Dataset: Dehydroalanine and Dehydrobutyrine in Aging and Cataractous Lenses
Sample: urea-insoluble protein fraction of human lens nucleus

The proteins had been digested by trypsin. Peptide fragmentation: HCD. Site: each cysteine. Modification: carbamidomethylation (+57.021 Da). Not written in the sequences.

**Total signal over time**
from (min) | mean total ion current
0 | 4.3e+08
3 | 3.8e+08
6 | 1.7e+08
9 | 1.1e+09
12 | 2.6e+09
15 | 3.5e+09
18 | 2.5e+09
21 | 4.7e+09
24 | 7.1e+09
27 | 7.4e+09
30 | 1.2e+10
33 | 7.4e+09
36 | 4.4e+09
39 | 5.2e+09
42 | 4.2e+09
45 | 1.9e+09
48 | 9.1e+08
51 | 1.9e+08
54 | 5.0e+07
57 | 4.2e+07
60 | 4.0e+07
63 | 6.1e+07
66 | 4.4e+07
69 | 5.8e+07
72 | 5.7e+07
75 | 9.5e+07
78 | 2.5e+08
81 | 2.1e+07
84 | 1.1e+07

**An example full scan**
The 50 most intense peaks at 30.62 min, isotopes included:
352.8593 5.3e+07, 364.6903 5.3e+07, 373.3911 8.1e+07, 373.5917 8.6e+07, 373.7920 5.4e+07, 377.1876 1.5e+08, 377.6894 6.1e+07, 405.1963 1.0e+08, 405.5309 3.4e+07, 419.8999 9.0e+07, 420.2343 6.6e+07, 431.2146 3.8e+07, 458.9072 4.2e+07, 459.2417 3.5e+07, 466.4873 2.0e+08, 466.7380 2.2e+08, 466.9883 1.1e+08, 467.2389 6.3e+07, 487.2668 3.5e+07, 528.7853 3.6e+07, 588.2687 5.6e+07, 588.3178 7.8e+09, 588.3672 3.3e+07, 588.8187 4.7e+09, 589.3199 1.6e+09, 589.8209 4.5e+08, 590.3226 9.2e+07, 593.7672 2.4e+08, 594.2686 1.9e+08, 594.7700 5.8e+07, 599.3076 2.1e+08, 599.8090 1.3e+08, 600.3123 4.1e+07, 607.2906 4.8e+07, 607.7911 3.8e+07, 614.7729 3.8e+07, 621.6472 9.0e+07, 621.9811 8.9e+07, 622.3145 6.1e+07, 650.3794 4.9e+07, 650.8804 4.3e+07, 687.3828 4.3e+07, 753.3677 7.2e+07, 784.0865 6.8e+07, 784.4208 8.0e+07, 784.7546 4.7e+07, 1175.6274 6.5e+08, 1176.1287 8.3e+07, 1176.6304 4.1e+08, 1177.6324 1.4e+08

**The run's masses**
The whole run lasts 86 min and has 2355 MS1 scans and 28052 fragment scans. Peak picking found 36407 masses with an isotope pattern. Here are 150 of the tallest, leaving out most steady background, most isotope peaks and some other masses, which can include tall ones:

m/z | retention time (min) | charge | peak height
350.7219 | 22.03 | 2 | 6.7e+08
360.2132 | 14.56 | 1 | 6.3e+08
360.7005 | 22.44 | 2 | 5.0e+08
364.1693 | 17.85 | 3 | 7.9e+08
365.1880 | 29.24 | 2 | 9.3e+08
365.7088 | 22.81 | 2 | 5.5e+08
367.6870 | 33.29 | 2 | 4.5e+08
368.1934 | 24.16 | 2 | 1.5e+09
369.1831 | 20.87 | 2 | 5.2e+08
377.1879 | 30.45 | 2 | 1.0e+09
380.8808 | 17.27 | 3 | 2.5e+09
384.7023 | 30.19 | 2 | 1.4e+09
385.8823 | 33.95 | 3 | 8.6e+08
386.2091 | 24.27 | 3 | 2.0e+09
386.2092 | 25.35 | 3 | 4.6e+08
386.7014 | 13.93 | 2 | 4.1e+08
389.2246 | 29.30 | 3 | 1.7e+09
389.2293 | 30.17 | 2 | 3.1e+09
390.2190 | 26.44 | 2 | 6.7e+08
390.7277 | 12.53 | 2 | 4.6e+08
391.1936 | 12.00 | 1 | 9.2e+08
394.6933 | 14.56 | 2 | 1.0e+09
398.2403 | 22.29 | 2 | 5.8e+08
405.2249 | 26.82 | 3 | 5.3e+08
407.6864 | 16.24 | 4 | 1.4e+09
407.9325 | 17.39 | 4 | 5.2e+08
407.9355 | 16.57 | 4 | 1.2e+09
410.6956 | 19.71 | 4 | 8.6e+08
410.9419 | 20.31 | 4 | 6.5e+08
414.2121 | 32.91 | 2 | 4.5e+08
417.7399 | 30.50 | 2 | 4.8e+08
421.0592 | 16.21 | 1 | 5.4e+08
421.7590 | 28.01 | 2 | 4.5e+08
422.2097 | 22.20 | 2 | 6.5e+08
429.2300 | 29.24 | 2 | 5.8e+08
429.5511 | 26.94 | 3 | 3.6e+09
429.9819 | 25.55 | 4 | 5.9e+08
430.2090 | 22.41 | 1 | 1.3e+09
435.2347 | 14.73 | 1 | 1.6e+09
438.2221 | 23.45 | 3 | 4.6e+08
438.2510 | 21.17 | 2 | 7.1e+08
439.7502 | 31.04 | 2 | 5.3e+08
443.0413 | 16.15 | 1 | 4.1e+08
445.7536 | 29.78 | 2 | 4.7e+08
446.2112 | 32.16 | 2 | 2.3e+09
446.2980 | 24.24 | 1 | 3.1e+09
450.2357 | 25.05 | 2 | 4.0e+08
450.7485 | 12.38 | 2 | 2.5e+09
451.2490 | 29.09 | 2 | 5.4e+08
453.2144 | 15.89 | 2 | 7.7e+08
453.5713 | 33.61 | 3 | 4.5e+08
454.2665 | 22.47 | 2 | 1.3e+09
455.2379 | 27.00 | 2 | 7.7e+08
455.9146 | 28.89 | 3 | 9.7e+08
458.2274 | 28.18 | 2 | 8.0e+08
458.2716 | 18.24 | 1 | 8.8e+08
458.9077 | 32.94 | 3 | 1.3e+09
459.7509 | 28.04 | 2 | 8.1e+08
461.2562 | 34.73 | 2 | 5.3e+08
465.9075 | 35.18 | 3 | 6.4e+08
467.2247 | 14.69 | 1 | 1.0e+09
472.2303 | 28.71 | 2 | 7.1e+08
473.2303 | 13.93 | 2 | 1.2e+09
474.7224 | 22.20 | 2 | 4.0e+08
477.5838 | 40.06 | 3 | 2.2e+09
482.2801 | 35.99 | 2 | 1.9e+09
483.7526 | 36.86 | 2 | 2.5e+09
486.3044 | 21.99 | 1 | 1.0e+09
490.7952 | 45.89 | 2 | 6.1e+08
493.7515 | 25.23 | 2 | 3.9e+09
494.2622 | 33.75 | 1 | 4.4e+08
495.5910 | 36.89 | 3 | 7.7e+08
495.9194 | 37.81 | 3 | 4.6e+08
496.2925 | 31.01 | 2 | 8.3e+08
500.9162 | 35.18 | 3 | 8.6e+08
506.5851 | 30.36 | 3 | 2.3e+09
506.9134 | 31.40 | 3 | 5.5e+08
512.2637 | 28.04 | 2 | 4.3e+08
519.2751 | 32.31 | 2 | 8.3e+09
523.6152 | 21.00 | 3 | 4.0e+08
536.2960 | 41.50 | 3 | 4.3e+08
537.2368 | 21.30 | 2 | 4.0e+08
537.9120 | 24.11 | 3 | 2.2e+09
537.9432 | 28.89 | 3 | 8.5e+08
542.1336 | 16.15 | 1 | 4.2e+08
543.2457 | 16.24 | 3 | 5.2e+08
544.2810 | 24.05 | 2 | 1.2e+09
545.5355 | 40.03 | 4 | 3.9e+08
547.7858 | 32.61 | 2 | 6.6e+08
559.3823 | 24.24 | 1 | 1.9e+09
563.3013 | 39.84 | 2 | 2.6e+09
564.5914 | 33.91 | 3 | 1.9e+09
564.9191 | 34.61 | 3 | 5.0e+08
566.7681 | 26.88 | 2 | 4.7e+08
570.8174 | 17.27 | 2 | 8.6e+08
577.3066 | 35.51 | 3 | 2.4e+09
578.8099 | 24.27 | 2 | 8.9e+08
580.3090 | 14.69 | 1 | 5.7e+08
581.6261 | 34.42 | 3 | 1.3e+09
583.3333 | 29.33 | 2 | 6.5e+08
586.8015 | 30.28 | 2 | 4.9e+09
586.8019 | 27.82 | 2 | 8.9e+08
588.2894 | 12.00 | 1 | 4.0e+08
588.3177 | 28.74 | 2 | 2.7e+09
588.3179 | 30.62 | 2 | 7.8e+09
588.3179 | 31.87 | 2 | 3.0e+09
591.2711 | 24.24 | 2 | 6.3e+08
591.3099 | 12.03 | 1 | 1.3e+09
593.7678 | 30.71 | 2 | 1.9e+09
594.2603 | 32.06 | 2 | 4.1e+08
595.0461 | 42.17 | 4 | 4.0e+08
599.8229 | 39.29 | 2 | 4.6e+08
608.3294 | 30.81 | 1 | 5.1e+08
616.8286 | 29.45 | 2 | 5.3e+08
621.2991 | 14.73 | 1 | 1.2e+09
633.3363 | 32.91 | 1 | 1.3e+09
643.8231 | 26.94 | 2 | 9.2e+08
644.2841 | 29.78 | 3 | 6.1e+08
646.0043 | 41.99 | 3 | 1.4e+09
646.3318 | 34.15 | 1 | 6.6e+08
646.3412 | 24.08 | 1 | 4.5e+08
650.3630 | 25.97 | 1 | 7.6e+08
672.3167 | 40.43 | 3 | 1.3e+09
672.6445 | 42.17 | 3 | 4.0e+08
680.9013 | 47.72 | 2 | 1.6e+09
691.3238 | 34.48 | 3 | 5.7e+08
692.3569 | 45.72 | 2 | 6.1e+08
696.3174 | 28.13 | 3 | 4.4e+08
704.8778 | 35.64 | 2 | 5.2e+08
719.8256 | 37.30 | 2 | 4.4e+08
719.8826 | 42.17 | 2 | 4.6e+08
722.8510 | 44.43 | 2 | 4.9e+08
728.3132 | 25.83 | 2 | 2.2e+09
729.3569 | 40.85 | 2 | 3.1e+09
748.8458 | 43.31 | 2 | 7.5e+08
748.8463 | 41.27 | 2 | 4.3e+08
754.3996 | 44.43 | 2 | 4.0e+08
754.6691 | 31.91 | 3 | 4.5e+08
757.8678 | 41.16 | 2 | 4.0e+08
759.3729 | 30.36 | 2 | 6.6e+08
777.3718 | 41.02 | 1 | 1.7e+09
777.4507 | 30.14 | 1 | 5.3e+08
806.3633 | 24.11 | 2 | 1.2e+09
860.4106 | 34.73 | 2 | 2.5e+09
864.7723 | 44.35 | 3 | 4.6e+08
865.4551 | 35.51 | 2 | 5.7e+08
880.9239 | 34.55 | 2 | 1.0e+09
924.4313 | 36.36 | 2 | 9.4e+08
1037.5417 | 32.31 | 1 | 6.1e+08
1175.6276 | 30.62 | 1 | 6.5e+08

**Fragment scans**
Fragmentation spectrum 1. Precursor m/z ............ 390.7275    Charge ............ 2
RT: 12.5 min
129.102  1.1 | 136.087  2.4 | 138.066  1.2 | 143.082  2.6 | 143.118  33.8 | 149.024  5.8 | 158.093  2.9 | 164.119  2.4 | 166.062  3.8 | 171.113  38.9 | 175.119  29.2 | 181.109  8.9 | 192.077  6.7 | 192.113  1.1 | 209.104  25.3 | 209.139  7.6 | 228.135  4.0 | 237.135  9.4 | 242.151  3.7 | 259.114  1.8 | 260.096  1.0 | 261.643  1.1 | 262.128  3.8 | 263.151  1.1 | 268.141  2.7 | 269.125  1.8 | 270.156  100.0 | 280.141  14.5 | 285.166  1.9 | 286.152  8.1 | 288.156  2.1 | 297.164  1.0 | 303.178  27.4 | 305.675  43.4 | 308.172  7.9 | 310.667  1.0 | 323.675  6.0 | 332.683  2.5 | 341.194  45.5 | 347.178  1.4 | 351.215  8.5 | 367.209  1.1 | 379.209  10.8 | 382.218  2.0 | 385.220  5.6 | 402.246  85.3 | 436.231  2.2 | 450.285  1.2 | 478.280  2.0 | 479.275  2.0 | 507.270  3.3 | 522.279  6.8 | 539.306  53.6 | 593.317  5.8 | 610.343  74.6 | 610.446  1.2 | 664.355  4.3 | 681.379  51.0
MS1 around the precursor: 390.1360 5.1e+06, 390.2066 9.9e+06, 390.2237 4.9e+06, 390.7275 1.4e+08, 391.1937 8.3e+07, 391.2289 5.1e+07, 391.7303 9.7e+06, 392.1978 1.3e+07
Fragment ions:
143.08: int(AA)
143.12: a(2)
158.09: y(1)-NH3
171.11: b(2)
175.12: y(1)
181.11: int(AH-CO)
209.10: int(AH)
209.14: int(HV-CO)
228.14: int(VQ)
237.14: int(HV)
242.15: b(3)
261.64: y(4)-NH3^2
270.16: y(4)^2
280.14: int(AAH)
285.17: y(2)-H2O
286.15: y(2)-NH3
297.16: y(5)-NH3^2
303.18: y(2)
305.68: y(5)^2
308.17: int(AHV)
332.68: y(6)-NH3^2
341.19: y(6)^2
351.22: a(4)
379.21: b(4)
382.22: p-NH3^2
385.22: y(3)-NH3
402.25: y(3)
436.23: int(AHVQ)
450.29: a(5)
478.28: b(5)
522.28: y(4)-NH3
539.31: y(4)
593.32: y(5)-NH3
610.34: y(5)
664.36: y(6)-NH3
681.38: y(6)
Sequences that fit:
#1 VAAHVQR	99%

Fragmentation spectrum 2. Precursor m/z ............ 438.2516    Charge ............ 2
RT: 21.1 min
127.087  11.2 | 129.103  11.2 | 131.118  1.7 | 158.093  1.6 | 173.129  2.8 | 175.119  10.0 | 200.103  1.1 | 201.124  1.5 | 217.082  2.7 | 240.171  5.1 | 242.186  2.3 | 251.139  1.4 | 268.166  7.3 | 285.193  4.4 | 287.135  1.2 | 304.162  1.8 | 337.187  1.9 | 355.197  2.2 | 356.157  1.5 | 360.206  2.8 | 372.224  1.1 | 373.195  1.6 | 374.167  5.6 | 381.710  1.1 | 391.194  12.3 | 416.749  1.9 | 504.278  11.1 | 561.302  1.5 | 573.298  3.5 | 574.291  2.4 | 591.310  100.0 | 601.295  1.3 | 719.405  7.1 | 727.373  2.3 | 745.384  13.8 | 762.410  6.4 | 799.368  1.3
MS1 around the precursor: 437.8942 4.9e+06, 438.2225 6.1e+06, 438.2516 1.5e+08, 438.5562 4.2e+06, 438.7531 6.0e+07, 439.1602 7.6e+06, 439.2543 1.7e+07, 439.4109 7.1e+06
Fragment ions:
129.10: a(2)
158.09: y(1)-NH3
173.13: int(LS-CO)
175.12: y(1)
201.12: int(LS)
217.08: int(TD)
251.14: b(5)^2
268.17: b(3)-NH3
285.19: b(3)
360.21: y(6)^2
573.30: y(5)-H2O
591.31: y(5)
719.41: y(6)
Sequences that fit:
#1 GVKTDLSR	90%

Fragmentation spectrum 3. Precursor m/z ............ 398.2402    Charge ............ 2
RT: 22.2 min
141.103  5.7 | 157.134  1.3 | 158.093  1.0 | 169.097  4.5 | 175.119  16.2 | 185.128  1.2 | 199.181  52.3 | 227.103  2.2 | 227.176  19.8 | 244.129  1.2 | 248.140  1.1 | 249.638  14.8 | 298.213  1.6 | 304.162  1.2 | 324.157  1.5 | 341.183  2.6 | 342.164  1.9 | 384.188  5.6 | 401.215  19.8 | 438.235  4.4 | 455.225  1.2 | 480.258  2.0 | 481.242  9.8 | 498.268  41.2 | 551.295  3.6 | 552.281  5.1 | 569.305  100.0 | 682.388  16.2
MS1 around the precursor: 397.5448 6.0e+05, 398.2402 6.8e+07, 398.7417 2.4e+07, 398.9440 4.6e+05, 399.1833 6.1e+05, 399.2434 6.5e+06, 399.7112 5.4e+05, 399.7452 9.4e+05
Fragment ions:
141.10: int(AP-CO)
157.13: int(IA-CO)
158.09: y(1)-NH3
169.10: int(AP)
175.12: y(1)
185.13: int(IA)
199.18: a(2)
227.10: int(PE)
227.18: b(2)
249.64: y(4)^2
298.21: b(3)
304.16: y(2)
324.16: int(PPE)
384.19: y(3)-NH3
401.22: y(3)
480.26: y(4)-H2O
481.24: y(4)-NH3
498.27: y(4)
551.30: y(5)-H2O
552.28: y(5)-NH3
569.31: y(5)
682.39: y(6)
Sequences that fit:
#1 IIAPPER	99%

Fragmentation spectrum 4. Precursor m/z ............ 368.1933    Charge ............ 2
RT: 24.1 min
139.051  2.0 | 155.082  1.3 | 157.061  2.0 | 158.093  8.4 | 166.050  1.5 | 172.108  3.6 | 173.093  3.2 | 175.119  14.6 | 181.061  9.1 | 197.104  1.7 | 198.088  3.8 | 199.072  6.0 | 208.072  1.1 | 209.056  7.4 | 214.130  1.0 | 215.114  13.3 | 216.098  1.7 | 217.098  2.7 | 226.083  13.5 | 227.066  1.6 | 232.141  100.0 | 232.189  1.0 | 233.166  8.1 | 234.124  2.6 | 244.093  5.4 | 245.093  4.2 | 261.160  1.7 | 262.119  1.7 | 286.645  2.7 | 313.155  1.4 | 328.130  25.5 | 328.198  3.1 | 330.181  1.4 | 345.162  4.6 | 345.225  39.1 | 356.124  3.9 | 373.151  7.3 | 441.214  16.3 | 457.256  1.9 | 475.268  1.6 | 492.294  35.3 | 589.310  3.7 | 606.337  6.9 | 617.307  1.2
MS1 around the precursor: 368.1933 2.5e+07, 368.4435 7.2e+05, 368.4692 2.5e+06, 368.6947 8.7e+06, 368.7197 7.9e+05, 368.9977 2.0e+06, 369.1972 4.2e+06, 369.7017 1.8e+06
Fragment ions:
158.09: y(1)-NH3
175.12: y(1)
214.13: y(2)-H2O
215.11: y(2)-NH3
216.10: a(3)
226.08: b(3)-H2O
232.14: y(2)
233.17: int(FI-CO)
244.09: b(3)
261.16: int(FI)
328.20: y(3)-NH3
345.23: y(3)
373.15: b(4)-H2O
475.27: y(4)-NH3
492.29: y(4)
589.31: y(5)-H2O
Sequences that fit:
#1 GADFIGR	95%

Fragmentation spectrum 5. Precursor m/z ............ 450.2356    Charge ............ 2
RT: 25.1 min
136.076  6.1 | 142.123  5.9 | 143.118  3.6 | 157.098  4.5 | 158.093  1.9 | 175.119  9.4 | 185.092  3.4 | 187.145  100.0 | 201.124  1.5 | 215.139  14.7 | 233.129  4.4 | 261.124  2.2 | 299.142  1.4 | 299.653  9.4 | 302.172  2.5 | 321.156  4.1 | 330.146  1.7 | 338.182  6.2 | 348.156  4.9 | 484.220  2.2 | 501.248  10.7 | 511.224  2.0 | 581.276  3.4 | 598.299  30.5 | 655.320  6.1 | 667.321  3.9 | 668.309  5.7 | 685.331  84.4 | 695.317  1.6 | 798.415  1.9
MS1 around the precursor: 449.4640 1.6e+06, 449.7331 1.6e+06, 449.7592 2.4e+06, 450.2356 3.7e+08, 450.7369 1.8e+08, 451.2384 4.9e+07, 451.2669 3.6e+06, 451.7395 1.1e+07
Fragment ions:
136.08: Imm-Y
157.10: int(SP-CO)
158.09: y(1)-NH3
175.12: y(1)
185.09: int(SP)
187.15: a(2)
201.12: int(IS)
215.14: b(2)
233.13: int(PY-CO)
261.12: int(PY)
299.65: y(4)^2
302.17: b(3)
321.16: y(2)-NH3
330.15: int(SPY-H2O)
338.18: y(2)
348.16: int(SPY)
484.22: y(3)-NH3
501.25: y(3)
581.28: y(4)-NH3
598.30: y(4)
667.32: y(5)-H2O
668.31: y(5)-NH3
685.33: y(5)
798.42: y(6)
Sequences that fit:
#1 TISPYYR	99%

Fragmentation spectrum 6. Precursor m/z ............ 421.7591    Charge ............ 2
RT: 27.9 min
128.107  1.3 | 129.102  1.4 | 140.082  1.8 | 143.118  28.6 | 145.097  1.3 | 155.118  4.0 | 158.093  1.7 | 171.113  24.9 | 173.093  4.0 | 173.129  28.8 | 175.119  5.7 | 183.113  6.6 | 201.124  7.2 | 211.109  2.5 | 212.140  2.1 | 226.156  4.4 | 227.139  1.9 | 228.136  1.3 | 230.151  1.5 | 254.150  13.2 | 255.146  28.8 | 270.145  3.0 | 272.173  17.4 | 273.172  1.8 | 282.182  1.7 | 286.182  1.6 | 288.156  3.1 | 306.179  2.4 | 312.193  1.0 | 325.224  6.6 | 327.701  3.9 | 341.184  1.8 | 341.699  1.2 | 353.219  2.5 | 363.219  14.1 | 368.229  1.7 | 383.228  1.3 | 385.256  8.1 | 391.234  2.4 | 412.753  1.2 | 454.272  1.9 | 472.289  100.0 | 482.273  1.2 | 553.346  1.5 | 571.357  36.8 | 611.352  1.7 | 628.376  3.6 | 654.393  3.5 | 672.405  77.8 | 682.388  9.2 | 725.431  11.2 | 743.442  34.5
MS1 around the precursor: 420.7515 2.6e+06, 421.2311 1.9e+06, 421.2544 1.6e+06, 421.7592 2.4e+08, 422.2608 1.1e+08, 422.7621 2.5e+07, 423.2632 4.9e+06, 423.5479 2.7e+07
Fragment ions:
143.12: a(2)
145.10: int(AT-CO)
158.09: y(1)-NH3
171.11: b(2)
173.09: int(AT)
173.13: int(TV-CO)
175.12: y(1)
183.11: int(TV-H2O)
201.12: int(TV)
228.14: y(4)-NH3^2
254.15: b(3)-H2O
255.15: y(2)-NH3
270.15: int(TVS-H2O)
272.17: y(2)
286.18: y(5)^2
288.16: int(TVS)
327.70: y(6)-H2O^2
353.22: b(4)-H2O
363.22: y(7)-H2O^2
368.23: y(3)-NH3
385.26: y(3)
412.75: p-H2O^2
472.29: y(4)
553.35: y(5)-H2O
571.36: y(5)
654.39: y(6)-H2O
672.41: y(6)
725.43: y(7)-H2O
743.44: y(7)
Sequences that fit:
#1 VATVSLPR	99%

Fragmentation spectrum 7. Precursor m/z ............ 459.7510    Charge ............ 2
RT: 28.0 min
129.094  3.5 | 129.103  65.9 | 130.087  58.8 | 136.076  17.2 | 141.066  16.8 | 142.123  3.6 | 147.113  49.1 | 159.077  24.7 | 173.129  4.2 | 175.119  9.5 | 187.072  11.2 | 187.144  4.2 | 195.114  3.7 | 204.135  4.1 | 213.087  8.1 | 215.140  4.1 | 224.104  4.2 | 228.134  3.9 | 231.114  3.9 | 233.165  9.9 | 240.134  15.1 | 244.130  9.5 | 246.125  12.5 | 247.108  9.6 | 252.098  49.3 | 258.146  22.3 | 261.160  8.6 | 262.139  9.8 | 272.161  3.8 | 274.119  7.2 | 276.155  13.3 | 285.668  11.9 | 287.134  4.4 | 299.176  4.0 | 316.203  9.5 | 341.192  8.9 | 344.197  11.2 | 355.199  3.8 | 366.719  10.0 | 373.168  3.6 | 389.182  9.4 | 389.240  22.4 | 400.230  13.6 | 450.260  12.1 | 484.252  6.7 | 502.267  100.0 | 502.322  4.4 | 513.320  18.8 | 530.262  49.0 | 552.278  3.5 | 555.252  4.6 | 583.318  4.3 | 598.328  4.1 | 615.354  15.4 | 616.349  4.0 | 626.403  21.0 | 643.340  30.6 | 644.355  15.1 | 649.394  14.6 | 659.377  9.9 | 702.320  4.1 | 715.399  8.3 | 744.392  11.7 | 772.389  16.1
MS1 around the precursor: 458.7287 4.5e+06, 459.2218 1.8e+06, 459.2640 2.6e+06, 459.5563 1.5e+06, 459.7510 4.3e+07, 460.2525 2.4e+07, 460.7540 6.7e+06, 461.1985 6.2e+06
Fragment ions:
129.10: y(1)-H2O
130.09: y(1)-NH3
147.11: y(1)
258.15: y(2)-H2O
276.16: y(2)
389.24: y(3)
502.27: a(5)
502.32: y(4)
530.26: b(5)
615.35: a(6)
643.34: b(6)
744.39: a(7)
772.39: b(7)
Sequences that fit:
#1 M[Oxidation]APTLLQ[Deamidated]K	85%
#2 MAP[Oxidation]TLLQ[Deamidated]K	5%
Too few site-determining ions to place the modification firmly.

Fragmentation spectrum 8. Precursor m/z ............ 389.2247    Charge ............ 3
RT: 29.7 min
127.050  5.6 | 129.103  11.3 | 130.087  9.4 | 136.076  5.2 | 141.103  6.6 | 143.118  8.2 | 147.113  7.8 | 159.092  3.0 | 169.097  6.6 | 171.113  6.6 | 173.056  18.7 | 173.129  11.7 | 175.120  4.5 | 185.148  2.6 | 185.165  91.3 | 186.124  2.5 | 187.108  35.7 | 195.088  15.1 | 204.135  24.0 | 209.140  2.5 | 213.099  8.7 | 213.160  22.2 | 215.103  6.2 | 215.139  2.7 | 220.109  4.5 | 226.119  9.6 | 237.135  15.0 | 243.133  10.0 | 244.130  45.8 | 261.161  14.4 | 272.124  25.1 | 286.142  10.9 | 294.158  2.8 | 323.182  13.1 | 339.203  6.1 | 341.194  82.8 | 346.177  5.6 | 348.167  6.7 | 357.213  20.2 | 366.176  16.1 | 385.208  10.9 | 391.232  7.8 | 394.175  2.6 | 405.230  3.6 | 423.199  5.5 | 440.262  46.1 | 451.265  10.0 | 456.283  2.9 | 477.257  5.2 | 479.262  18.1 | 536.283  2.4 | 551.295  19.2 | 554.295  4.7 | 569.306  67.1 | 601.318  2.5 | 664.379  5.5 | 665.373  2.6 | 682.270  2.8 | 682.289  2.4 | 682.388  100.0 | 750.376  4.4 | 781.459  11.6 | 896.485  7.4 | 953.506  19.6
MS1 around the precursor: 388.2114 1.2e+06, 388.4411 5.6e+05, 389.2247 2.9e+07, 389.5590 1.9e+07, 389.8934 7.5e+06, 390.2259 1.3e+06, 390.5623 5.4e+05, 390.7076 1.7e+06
Fragment ions:
129.10: y(1)-H2O
130.09: y(1)-NH3
143.12: int(LG-CO)
147.11: y(1)
171.11: int(LG)
173.06: int(GD)
185.17: a(2)
186.12: y(2)-H2O
187.11: y(2)-NH3
195.09: int(HG)
204.14: y(2)
209.14: int(VH-CO)
213.16: b(2)
215.10: int(DV)
215.14: int(IE-CO)
237.14: int(VH)
243.13: int(IE)
272.12: int(GDV)
286.14: int(LGD)
294.16: int(VHG)
323.18: y(3)-H2O
341.19: y(3)
348.17: int(EVH-H2O)
357.21: a(4)
366.18: int(EVH)
385.21: b(4)
391.23: y(7)^2
423.20: int(EVHG)
440.26: y(4)
477.26: y(9)^2
479.26: int(IEVH)
551.30: y(5)-H2O
569.31: y(5)
664.38: y(6)-H2O
682.39: y(6)
781.46: y(7)
896.49: y(8)
953.51: y(9)
Sequences that fit:
#1 VLGDVIEVHGK	99%

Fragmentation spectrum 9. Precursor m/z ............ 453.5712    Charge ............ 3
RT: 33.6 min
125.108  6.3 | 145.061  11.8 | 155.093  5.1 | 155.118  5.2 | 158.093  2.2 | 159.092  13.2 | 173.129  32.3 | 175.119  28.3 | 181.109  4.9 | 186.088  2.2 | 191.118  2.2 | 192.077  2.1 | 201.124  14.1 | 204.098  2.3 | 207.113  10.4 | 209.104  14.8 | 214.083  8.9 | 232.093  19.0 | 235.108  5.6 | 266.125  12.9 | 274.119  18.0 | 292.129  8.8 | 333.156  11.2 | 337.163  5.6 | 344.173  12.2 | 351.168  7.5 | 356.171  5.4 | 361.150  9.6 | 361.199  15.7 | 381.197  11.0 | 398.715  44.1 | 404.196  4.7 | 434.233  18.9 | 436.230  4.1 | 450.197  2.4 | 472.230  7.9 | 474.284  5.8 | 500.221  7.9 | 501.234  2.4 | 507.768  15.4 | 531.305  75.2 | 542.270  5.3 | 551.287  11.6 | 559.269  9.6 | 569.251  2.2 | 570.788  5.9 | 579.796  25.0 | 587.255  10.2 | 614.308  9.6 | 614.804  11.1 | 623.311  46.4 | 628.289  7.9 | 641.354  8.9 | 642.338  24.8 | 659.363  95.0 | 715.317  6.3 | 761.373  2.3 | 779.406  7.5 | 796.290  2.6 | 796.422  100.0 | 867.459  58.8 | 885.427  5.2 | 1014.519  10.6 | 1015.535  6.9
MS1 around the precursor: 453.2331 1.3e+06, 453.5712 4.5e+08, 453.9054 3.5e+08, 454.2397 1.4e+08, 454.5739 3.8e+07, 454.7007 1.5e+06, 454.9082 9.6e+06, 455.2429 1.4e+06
Fragment ions:
145.06: int(SG)
158.09: y(1)-NH3
159.09: Imm-W
173.13: a(2)
175.12: y(1)
181.11: int(AH-CO)
186.09: int(QG)
201.12: b(2)
207.11: int(SF-CO)
209.10: int(AH)
214.08: int(SGS-H2O)
232.09: int(SGS)
235.11: int(SF)
266.13: int(HQ)
274.12: int(GSF-H2O)
292.13: int(GSF)
337.16: int(AHQ)
344.17: y(2)-NH3
356.17: int(FAH)
361.20: y(2)
398.72: y(6)^2
434.23: y(7)^2
436.23: int(HQGL)
474.28: y(3)
507.77: y(8)^2
531.31: y(4)
551.29: y(9)^2
570.79: y(10)-H2O^2
579.80: y(10)^2
614.31: y(11)-H2O^2
614.80: y(11)-NH3^2
623.31: y(11)^2
642.34: y(5)-NH3
659.36: y(5)
796.42: y(6)
867.46: y(7)
885.43: b(9)
1014.52: y(8)
Sequences that fit:
#1 LSGSFAHQGLWR	99%

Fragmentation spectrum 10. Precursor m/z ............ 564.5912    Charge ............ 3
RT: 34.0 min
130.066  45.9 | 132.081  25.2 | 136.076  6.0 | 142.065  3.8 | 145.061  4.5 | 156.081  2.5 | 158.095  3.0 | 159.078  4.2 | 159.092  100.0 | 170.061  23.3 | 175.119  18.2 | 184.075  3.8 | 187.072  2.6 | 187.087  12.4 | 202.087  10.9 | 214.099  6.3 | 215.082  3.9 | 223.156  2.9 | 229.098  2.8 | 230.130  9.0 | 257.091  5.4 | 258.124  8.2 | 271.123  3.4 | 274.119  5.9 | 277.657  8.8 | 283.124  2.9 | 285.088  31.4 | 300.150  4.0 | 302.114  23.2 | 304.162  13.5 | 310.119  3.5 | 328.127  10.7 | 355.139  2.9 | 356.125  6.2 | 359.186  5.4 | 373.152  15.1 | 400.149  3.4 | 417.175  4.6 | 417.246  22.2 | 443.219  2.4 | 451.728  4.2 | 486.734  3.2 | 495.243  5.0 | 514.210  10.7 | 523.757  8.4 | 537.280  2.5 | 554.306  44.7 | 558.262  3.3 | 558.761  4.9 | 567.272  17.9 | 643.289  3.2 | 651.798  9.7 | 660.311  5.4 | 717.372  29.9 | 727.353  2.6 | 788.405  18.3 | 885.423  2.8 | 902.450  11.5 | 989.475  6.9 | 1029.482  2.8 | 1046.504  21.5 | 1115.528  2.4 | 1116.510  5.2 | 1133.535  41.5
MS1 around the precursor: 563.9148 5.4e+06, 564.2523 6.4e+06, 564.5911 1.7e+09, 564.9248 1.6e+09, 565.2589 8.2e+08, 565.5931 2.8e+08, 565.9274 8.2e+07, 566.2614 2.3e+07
Fragment ions:
136.08: Imm-Y
145.06: int(SG)
158.10: y(1)-NH3
159.08: int(DA-CO)
159.09: Imm-W
175.12: y(1)
187.07: int(DA)
230.13: int(AW-CO)
258.12: int(AW)
274.12: a(2)
277.66: y(4)^2
302.11: b(2)
304.16: y(2)
355.14: b(3)-H2O
359.19: y(5)^2
373.15: b(3)
417.25: y(3)
443.22: y(7)-NH3^2
451.73: y(7)^2
486.73: y(8)-NH3^2
495.24: y(8)^2
523.76: y(9)^2
537.28: y(4)-NH3
554.31: y(4)
558.26: y(10)-H2O^2
558.76: y(10)-NH3^2
567.27: y(10)^2
651.80: y(11)-NH3^2
660.31: y(11)^2
717.37: y(5)
788.41: y(6)
885.42: y(7)-NH3
902.45: y(7)
989.48: y(8)
1029.48: y(9)-NH3
1046.50: y(9)
1115.53: y(10)-H2O
1116.51: y(10)-NH3
1133.54: y(10)
Sequences that fit:
#1 WDAWSGSNAYHIER	99%

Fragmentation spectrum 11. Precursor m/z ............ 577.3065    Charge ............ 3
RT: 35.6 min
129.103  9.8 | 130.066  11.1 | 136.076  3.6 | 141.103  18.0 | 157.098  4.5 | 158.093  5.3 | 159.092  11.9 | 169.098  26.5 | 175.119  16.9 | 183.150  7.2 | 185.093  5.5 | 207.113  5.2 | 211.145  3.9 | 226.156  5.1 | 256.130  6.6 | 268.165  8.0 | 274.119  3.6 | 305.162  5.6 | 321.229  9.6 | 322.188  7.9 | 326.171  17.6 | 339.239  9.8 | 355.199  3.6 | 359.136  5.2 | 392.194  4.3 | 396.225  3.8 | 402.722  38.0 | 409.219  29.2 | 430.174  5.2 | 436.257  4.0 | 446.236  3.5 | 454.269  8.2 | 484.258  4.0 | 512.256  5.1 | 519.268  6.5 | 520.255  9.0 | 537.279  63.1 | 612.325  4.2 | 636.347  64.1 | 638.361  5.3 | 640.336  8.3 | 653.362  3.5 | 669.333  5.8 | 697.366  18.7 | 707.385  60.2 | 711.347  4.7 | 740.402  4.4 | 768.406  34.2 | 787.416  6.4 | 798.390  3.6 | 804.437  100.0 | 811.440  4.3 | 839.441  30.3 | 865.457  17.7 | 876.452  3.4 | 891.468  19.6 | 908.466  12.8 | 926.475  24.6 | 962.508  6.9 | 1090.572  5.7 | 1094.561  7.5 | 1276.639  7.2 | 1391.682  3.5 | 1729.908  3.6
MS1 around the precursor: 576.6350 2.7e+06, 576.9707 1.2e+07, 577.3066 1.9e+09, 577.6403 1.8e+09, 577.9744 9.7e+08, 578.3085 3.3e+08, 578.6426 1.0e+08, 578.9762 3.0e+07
Fragment ions:
141.10: int(PA-CO)
157.10: int(SP-CO)
158.09: y(1)-NH3
159.09: Imm-W
169.10: int(PA)
175.12: y(1)
183.15: int(PI-CO)
185.09: int(SP)
211.15: int(PI)
226.16: b(2)
256.13: int(ASP)
268.17: int(PAV)
305.16: y(2)-NH3
321.23: b(3)-H2O
322.19: y(2)
326.17: int(PID)
339.24: b(3)
355.20: int(SPAV)
359.14: int(DWG)
392.19: y(3)-NH3
396.23: int(PAVQ)
402.72: y(7)^2
409.22: y(3)
430.17: int(DWGA)
436.26: b(4)-H2O
446.24: y(8)^2
454.27: b(4)
519.27: y(4)-H2O
520.26: y(4)-NH3
537.28: y(4)
636.35: y(5)
697.37: b(6)
707.39: y(6)
768.41: b(7)
787.42: y(7)-NH3
804.44: y(7)
839.44: b(8)
865.46: p^2
891.47: y(8)
908.47: b(9)-H2O
926.48: b(9)
962.51: y(9)
1090.57: y(11)
1094.56: b(11)
1276.64: y(12)
1391.68: y(13)
1729.91: p
Sequences that fit:
#1 KPIDWGAASPAVQSFR	99%

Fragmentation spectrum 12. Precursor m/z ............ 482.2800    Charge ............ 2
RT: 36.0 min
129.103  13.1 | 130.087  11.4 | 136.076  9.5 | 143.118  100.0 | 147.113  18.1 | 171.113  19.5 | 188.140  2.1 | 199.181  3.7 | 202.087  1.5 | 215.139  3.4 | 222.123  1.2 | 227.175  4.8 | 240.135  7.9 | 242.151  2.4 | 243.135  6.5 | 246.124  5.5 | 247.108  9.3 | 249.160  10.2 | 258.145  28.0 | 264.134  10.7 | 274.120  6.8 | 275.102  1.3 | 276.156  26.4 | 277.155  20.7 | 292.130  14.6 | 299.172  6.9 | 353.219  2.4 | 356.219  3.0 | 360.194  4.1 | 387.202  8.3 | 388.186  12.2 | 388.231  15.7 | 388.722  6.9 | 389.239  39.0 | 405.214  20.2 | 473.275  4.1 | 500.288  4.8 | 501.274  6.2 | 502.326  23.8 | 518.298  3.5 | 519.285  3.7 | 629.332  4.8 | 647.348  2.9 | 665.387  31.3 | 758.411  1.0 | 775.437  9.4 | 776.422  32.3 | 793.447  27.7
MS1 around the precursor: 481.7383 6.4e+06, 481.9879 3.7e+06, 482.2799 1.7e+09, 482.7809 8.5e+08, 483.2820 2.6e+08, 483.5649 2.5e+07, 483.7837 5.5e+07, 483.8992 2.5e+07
Fragment ions:
129.10: y(1)-H2O
130.09: y(1)-NH3
136.08: Imm-Y
143.12: a(2)
147.11: y(1)
171.11: b(2)
199.18: int(LL-CO)
215.14: int(LE-CO)
227.18: int(LL)
242.15: int(LQ)
243.14: int(LE)
249.16: int(YL-CO)
258.15: y(2)-H2O
264.13: int(QY-CO)
276.16: y(2)
277.16: int(YL)
292.13: int(QY)
299.17: b(3)
356.22: int(LLE)
389.24: y(3)
405.21: int(LQY)
473.28: p-H2O^2
502.33: y(4)
518.30: int(LQYL)
519.29: int(YLLE)
665.39: y(5)
775.44: y(6)-H2O
776.42: y(6)-NH3
793.45: y(6)
Sequences that fit:
#1 GLQYLLEK	99%

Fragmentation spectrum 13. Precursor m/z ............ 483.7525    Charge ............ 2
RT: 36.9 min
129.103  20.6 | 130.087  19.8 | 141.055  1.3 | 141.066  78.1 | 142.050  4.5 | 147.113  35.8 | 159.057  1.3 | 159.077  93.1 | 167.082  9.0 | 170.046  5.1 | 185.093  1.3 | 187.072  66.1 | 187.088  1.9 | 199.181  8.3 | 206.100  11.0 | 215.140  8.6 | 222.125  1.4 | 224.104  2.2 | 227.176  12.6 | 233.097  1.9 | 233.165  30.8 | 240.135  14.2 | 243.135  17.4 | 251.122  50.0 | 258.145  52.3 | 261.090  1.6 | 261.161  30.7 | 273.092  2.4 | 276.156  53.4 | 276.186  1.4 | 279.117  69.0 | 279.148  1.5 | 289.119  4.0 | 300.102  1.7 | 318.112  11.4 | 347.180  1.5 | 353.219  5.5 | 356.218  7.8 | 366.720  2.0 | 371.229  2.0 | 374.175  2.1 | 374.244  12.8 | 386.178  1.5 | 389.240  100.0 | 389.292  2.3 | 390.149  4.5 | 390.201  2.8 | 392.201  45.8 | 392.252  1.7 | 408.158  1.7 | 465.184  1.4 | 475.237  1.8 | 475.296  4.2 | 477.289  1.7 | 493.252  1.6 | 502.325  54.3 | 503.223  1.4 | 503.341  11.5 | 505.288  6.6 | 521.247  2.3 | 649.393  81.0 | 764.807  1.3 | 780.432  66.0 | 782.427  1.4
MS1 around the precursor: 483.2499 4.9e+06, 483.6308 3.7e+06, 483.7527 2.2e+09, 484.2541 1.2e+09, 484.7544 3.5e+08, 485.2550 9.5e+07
Fragment ions:
129.10: y(1)-H2O
130.09: y(1)-NH3
147.11: y(1)
159.08: a(2)
187.07: b(2)
199.18: int(IL-CO)
215.14: int(LE-CO)
227.18: int(IL)
233.10: int(EM-CO)
233.17: int(FI-CO)
243.14: int(LE)
251.12: int(MF-CO)
258.15: y(2)-H2O
261.09: int(EM)
261.16: int(FI)
276.16: y(2)
279.12: int(MF)
300.10: b(3)-H2O
318.11: b(3)
356.22: int(ILE)
371.23: y(3)-H2O
374.24: int(FIL)
389.24: y(3)
390.15: int(EMF-H2O)
392.20: int(MFI)
408.16: int(EMF)
465.18: b(4)
475.24: p-NH3^2
502.33: y(4)
505.29: int(MFIL)
521.25: int(EMFI)
649.39: y(5)
780.43: y(6)
Sequences that fit:
#1 GEMFILEK	99%

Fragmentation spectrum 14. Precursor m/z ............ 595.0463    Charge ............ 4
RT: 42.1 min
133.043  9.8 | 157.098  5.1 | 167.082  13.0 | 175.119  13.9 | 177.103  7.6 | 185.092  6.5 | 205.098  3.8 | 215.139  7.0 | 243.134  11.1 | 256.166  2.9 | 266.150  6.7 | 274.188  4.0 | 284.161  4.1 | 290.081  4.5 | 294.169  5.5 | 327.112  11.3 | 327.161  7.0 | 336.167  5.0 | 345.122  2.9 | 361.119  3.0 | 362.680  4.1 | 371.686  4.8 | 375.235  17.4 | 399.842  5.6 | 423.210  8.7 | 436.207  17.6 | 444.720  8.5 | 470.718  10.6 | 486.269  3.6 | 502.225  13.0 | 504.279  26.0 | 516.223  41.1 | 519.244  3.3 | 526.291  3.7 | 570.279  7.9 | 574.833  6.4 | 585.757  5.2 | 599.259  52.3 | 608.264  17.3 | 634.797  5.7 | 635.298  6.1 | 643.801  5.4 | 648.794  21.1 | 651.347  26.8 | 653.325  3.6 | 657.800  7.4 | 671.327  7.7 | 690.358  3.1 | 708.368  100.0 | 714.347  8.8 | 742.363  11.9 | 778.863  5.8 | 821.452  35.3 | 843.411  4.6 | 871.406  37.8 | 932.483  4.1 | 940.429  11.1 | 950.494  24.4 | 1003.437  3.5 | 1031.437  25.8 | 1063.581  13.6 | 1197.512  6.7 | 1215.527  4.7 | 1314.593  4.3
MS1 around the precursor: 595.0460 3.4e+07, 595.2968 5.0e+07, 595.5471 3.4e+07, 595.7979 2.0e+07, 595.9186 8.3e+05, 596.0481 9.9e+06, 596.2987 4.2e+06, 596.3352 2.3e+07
Fragment ions:
133.04: Imm-C(cam)
157.10: int(PS-CO)
167.08: int(PS-H2O)
175.12: y(1)
177.10: int(GF-CO)
185.09: int(PS)
205.10: int(GF)
215.14: int(LE-CO)
243.13: int(LE)
266.15: int(PSV-H2O)
274.19: y(2)
284.16: int(PSV)
290.08: int(EC)
294.17: b(2)
327.11: int(CPS-H2O)
327.16: b(5)-H2O^2
336.17: b(5)^2
345.12: int(CPS)
361.12: int(AEC)
362.68: b(6)-H2O^2
371.69: b(6)^2
375.24: y(3)
423.21: b(3)
436.21: b(7)^2
486.27: y(4)-H2O
504.28: y(4)
516.22: b(8)^2
526.29: int(PSVLE)
570.28: b(4)
599.26: b(10)-H2O^2
608.26: b(10)^2
648.79: b(11)-H2O^2
651.35: y(5)
657.80: b(11)^2
671.33: b(5)
690.36: y(6)-H2O
708.37: y(6)
714.35: b(12)^2
742.36: b(6)
778.86: b(13)^2
821.45: y(7)
843.41: a(7)
871.41: b(7)
932.48: y(8)-H2O
950.49: y(8)
1003.44: a(8)
1031.44: b(8)
1063.58: y(9)
1197.51: b(10)-H2O
1215.53: b(10)
1314.59: b(11)
Sequences that fit:
#1 RHEFTAECPSVLELGFETVR	99%

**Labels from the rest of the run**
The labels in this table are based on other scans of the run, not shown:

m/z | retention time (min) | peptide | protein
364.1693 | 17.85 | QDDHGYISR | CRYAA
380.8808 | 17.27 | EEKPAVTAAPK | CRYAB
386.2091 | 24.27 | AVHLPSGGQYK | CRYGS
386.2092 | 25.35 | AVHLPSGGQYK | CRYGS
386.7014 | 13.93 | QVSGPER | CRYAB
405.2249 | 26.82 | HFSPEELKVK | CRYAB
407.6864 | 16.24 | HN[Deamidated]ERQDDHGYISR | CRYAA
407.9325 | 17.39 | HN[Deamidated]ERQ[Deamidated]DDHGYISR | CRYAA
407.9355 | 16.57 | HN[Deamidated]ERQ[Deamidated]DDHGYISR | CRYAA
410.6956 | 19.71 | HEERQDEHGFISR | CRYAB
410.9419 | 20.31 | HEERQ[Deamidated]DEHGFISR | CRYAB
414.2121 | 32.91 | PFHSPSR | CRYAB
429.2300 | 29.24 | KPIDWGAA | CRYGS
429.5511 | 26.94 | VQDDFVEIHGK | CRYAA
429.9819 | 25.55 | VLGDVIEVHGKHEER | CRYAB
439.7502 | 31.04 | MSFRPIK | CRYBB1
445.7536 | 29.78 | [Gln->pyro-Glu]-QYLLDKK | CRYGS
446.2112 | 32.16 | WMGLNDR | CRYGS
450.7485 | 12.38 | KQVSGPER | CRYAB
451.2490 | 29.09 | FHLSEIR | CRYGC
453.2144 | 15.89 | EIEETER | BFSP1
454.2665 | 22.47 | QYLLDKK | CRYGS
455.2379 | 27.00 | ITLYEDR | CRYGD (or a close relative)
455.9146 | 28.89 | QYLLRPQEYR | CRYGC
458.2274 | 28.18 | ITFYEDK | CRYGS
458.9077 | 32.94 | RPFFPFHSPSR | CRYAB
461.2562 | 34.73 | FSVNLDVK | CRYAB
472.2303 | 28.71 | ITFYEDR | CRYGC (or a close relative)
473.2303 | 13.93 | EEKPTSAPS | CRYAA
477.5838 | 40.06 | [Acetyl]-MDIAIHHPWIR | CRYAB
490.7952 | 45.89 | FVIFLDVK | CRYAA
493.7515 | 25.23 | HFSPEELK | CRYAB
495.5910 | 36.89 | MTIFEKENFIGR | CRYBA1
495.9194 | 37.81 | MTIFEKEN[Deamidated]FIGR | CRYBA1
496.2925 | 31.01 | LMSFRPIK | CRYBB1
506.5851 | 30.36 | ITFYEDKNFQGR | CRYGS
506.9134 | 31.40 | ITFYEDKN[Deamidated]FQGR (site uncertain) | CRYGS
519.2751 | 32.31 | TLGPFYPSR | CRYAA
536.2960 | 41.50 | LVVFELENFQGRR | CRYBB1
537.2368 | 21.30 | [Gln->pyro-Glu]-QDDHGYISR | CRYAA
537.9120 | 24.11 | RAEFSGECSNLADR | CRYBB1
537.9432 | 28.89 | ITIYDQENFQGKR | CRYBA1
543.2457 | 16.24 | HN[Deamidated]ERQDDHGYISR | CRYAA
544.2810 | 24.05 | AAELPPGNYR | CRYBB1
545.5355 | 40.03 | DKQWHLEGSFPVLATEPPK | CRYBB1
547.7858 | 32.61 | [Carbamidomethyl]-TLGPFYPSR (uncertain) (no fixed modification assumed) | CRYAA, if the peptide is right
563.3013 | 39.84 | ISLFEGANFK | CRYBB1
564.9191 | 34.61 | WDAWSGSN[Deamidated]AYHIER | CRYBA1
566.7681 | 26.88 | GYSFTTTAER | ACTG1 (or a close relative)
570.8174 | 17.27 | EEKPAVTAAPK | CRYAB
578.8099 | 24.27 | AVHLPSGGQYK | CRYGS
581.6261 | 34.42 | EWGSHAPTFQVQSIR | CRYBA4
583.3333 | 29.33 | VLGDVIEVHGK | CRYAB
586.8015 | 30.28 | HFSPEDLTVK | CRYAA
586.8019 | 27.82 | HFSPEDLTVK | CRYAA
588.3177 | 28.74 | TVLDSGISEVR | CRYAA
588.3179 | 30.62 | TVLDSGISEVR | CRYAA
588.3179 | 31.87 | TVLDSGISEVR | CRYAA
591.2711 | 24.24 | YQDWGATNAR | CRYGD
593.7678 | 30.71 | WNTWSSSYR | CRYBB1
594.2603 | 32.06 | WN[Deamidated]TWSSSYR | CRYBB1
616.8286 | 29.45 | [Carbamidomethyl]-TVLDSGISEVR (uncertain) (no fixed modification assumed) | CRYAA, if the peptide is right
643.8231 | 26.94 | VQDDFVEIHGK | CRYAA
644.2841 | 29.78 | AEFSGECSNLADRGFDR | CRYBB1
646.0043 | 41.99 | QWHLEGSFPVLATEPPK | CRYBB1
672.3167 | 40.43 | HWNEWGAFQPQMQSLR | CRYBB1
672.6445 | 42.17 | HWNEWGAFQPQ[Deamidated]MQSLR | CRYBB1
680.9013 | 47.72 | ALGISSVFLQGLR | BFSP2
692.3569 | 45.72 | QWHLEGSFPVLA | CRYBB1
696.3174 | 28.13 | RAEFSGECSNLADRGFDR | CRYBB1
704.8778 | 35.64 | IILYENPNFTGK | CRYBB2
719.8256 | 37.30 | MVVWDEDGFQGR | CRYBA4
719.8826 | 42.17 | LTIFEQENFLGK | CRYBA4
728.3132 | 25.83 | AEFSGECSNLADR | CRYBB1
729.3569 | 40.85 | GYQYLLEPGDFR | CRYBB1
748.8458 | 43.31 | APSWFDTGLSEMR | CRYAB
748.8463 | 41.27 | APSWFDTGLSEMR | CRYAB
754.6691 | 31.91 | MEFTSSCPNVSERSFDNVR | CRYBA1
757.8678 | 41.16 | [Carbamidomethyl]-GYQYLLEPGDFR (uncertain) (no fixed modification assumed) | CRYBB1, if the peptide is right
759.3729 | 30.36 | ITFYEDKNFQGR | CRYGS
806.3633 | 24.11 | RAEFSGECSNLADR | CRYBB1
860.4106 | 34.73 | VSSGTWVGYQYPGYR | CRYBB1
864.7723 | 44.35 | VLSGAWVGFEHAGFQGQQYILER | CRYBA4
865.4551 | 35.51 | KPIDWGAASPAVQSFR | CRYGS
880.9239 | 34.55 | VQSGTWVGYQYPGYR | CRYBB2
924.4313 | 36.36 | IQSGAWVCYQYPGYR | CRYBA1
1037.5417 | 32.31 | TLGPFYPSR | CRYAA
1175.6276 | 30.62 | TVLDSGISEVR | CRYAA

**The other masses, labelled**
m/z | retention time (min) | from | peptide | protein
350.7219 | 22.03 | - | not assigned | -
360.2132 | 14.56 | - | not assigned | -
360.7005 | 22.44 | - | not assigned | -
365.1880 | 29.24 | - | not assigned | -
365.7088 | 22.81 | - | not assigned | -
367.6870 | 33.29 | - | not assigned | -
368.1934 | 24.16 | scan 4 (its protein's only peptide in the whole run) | GADFIGR | ADGRL2 (rests on one peptide)
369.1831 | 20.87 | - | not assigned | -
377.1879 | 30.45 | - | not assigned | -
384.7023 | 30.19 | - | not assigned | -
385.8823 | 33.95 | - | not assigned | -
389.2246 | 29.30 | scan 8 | VLGDVIEVHGK | CRYAB
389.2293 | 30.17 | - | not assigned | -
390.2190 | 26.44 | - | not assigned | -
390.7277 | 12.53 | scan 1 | VAAHVQR | BFSP1
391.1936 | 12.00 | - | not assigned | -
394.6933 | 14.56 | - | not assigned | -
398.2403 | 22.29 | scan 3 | IIAPPER | ACTG1 (or a close relative)
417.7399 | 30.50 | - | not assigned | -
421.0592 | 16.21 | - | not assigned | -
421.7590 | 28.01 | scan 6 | VATVSLPR | Trypsin (P00761) of Sus scrofa, a contaminant
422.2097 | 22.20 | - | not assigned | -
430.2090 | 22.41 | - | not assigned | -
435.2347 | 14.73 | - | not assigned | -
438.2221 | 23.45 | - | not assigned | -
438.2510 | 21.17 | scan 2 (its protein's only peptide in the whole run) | GVKTDLSR | ZNF415 (rests on one peptide)
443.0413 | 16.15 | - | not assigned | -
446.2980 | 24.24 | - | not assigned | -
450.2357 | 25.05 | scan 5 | TISPYYR | CRYAA
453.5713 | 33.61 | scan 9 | LSGSFAHQGLWR | LIM2
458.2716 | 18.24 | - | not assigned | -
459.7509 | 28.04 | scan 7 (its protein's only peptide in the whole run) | M[Oxidation]APTLLQ[Deamidated]K (site uncertain) | FNIP2 (rests on one peptide)
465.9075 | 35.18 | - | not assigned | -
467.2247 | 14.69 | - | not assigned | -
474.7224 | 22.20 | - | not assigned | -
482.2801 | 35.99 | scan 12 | GLQYLLEK | CRYBB2
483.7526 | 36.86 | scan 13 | GEMFILEK | CRYBB1
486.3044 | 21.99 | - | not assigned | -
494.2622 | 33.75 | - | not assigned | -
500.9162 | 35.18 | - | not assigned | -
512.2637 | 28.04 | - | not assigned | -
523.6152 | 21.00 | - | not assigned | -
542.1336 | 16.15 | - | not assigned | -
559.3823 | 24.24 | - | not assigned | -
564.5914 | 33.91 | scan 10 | WDAWSGSNAYHIER | CRYBA1
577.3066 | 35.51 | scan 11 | KPIDWGAASPAVQSFR | CRYGS
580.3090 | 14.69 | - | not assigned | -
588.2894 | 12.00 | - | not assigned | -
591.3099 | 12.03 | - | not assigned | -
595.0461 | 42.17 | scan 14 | RHEFTAECPSVLELGFETVR | CRYBA4
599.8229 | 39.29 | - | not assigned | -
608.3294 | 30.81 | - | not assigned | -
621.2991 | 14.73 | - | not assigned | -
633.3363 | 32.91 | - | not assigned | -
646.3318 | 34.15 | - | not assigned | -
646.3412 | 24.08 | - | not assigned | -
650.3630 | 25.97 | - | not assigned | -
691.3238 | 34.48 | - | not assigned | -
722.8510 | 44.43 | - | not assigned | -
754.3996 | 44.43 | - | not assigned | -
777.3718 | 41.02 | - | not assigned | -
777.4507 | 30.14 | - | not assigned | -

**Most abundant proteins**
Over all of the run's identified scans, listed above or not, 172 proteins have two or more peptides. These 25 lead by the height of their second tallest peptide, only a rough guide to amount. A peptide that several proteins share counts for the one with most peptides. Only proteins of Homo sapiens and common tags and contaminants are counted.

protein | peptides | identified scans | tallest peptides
Alpha-crystallin A chain (CRYAA, P02489) | 77 | 1085 | 8.3e+09 7.8e+09 4.9e+09
Beta-crystallin B1 (CRYBB1, P53674) | 84 | 1014 | 3.1e+09 2.7e+09 2.6e+09
Alpha-crystallin B chain (CRYAB, P02511) | 83 | 827 | 3.9e+09 2.5e+09 2.5e+09
Gamma-crystallin S (CRYGS, P22914) | 44 | 378 | 2.4e+09 2.3e+09 2.3e+09
Beta-crystallin A3 (CRYBA1, P05813) | 43 | 445 | 2.5e+09 1.9e+09 1.6e+09
Beta-crystallin B2 (CRYBB2, P43320) | 37 | 181 | 1.9e+09 1.0e+09 5.2e+08
Gamma-crystallin C (CRYGC, P07315) | 24 | 124 | 9.7e+08 7.1e+08 5.4e+08
Gamma-crystallin D (CRYGD, P07320) | 24 | 118 | 7.7e+08 6.3e+08 3.6e+08
Actin, cytoplasmic 2 (ACTG1, P63261) (or a close relative) | 17 | 45 | 5.8e+08 4.7e+08 1.5e+08
Beta-crystallin A4 (CRYBA4, P53673) | 34 | 253 | 1.3e+09 4.6e+08 4.6e+08
Filensin (BFSP1, Q12934) | 49 | 218 | 7.7e+08 4.6e+08 3.1e+08
Phakinin (BFSP2, Q13515) | 45 | 193 | 1.6e+09 3.4e+08 3.3e+08
Aldehyde dehydrogenase 1A1 (ALDH1A1, P00352) | 41 | 126 | 3.3e+08 3.2e+08 2.4e+08
Gap junction alpha-3 protein (GJA3, Q9Y6H8) | 12 | 47 | 3.0e+08 2.2e+08 1.5e+08
Lactase-like protein (LCTL, Q6UWM7) | 22 | 74 | 1.6e+08 1.4e+08 1.3e+08
Gamma-crystallin B (CRYGB, P07316) | 6 | 23 | 1.4e+08 1.3e+08 7.4e+07
Phosphoglycerate kinase 1 (PGK1, P00558) | 25 | 44 | 1.6e+08 1.2e+08 8.1e+07
Lens fiber membrane intrinsic protein (LIM2, P55344) | 6 | 29 | 4.5e+08 1.2e+08 3.7e+07
Lens fiber major intrinsic protein (MIP, P30301) | 8 | 39 | 2.8e+08 1.1e+08 1.0e+08
Ras-related C3 botulinum toxin substrate 1 (RAC1, P63000) | 10 | 26 | 1.2e+08 1.1e+08 8.0e+07
Carbonic anhydrase 14 (CA14, Q9ULX7) | 9 | 21 | 1.2e+08 1.1e+08 4.8e+07
Sorbitol dehydrogenase (SORD, Q00796) | 15 | 37 | 9.4e+07 9.2e+07 6.2e+07
Carbonyl reductase [NADPH] 1 (CBR1, P16152) | 16 | 43 | 1.5e+08 8.3e+07 8.1e+07
Keratin, type II cytoskeletal 1 (KRT1, P04264), a common contaminant | 32 | 60 | 1.3e+08 7.8e+07 7.4e+07
Lengsin (LGSN, Q5TDP6) | 7 | 16 | 1.2e+08 7.8e+07 5.9e+07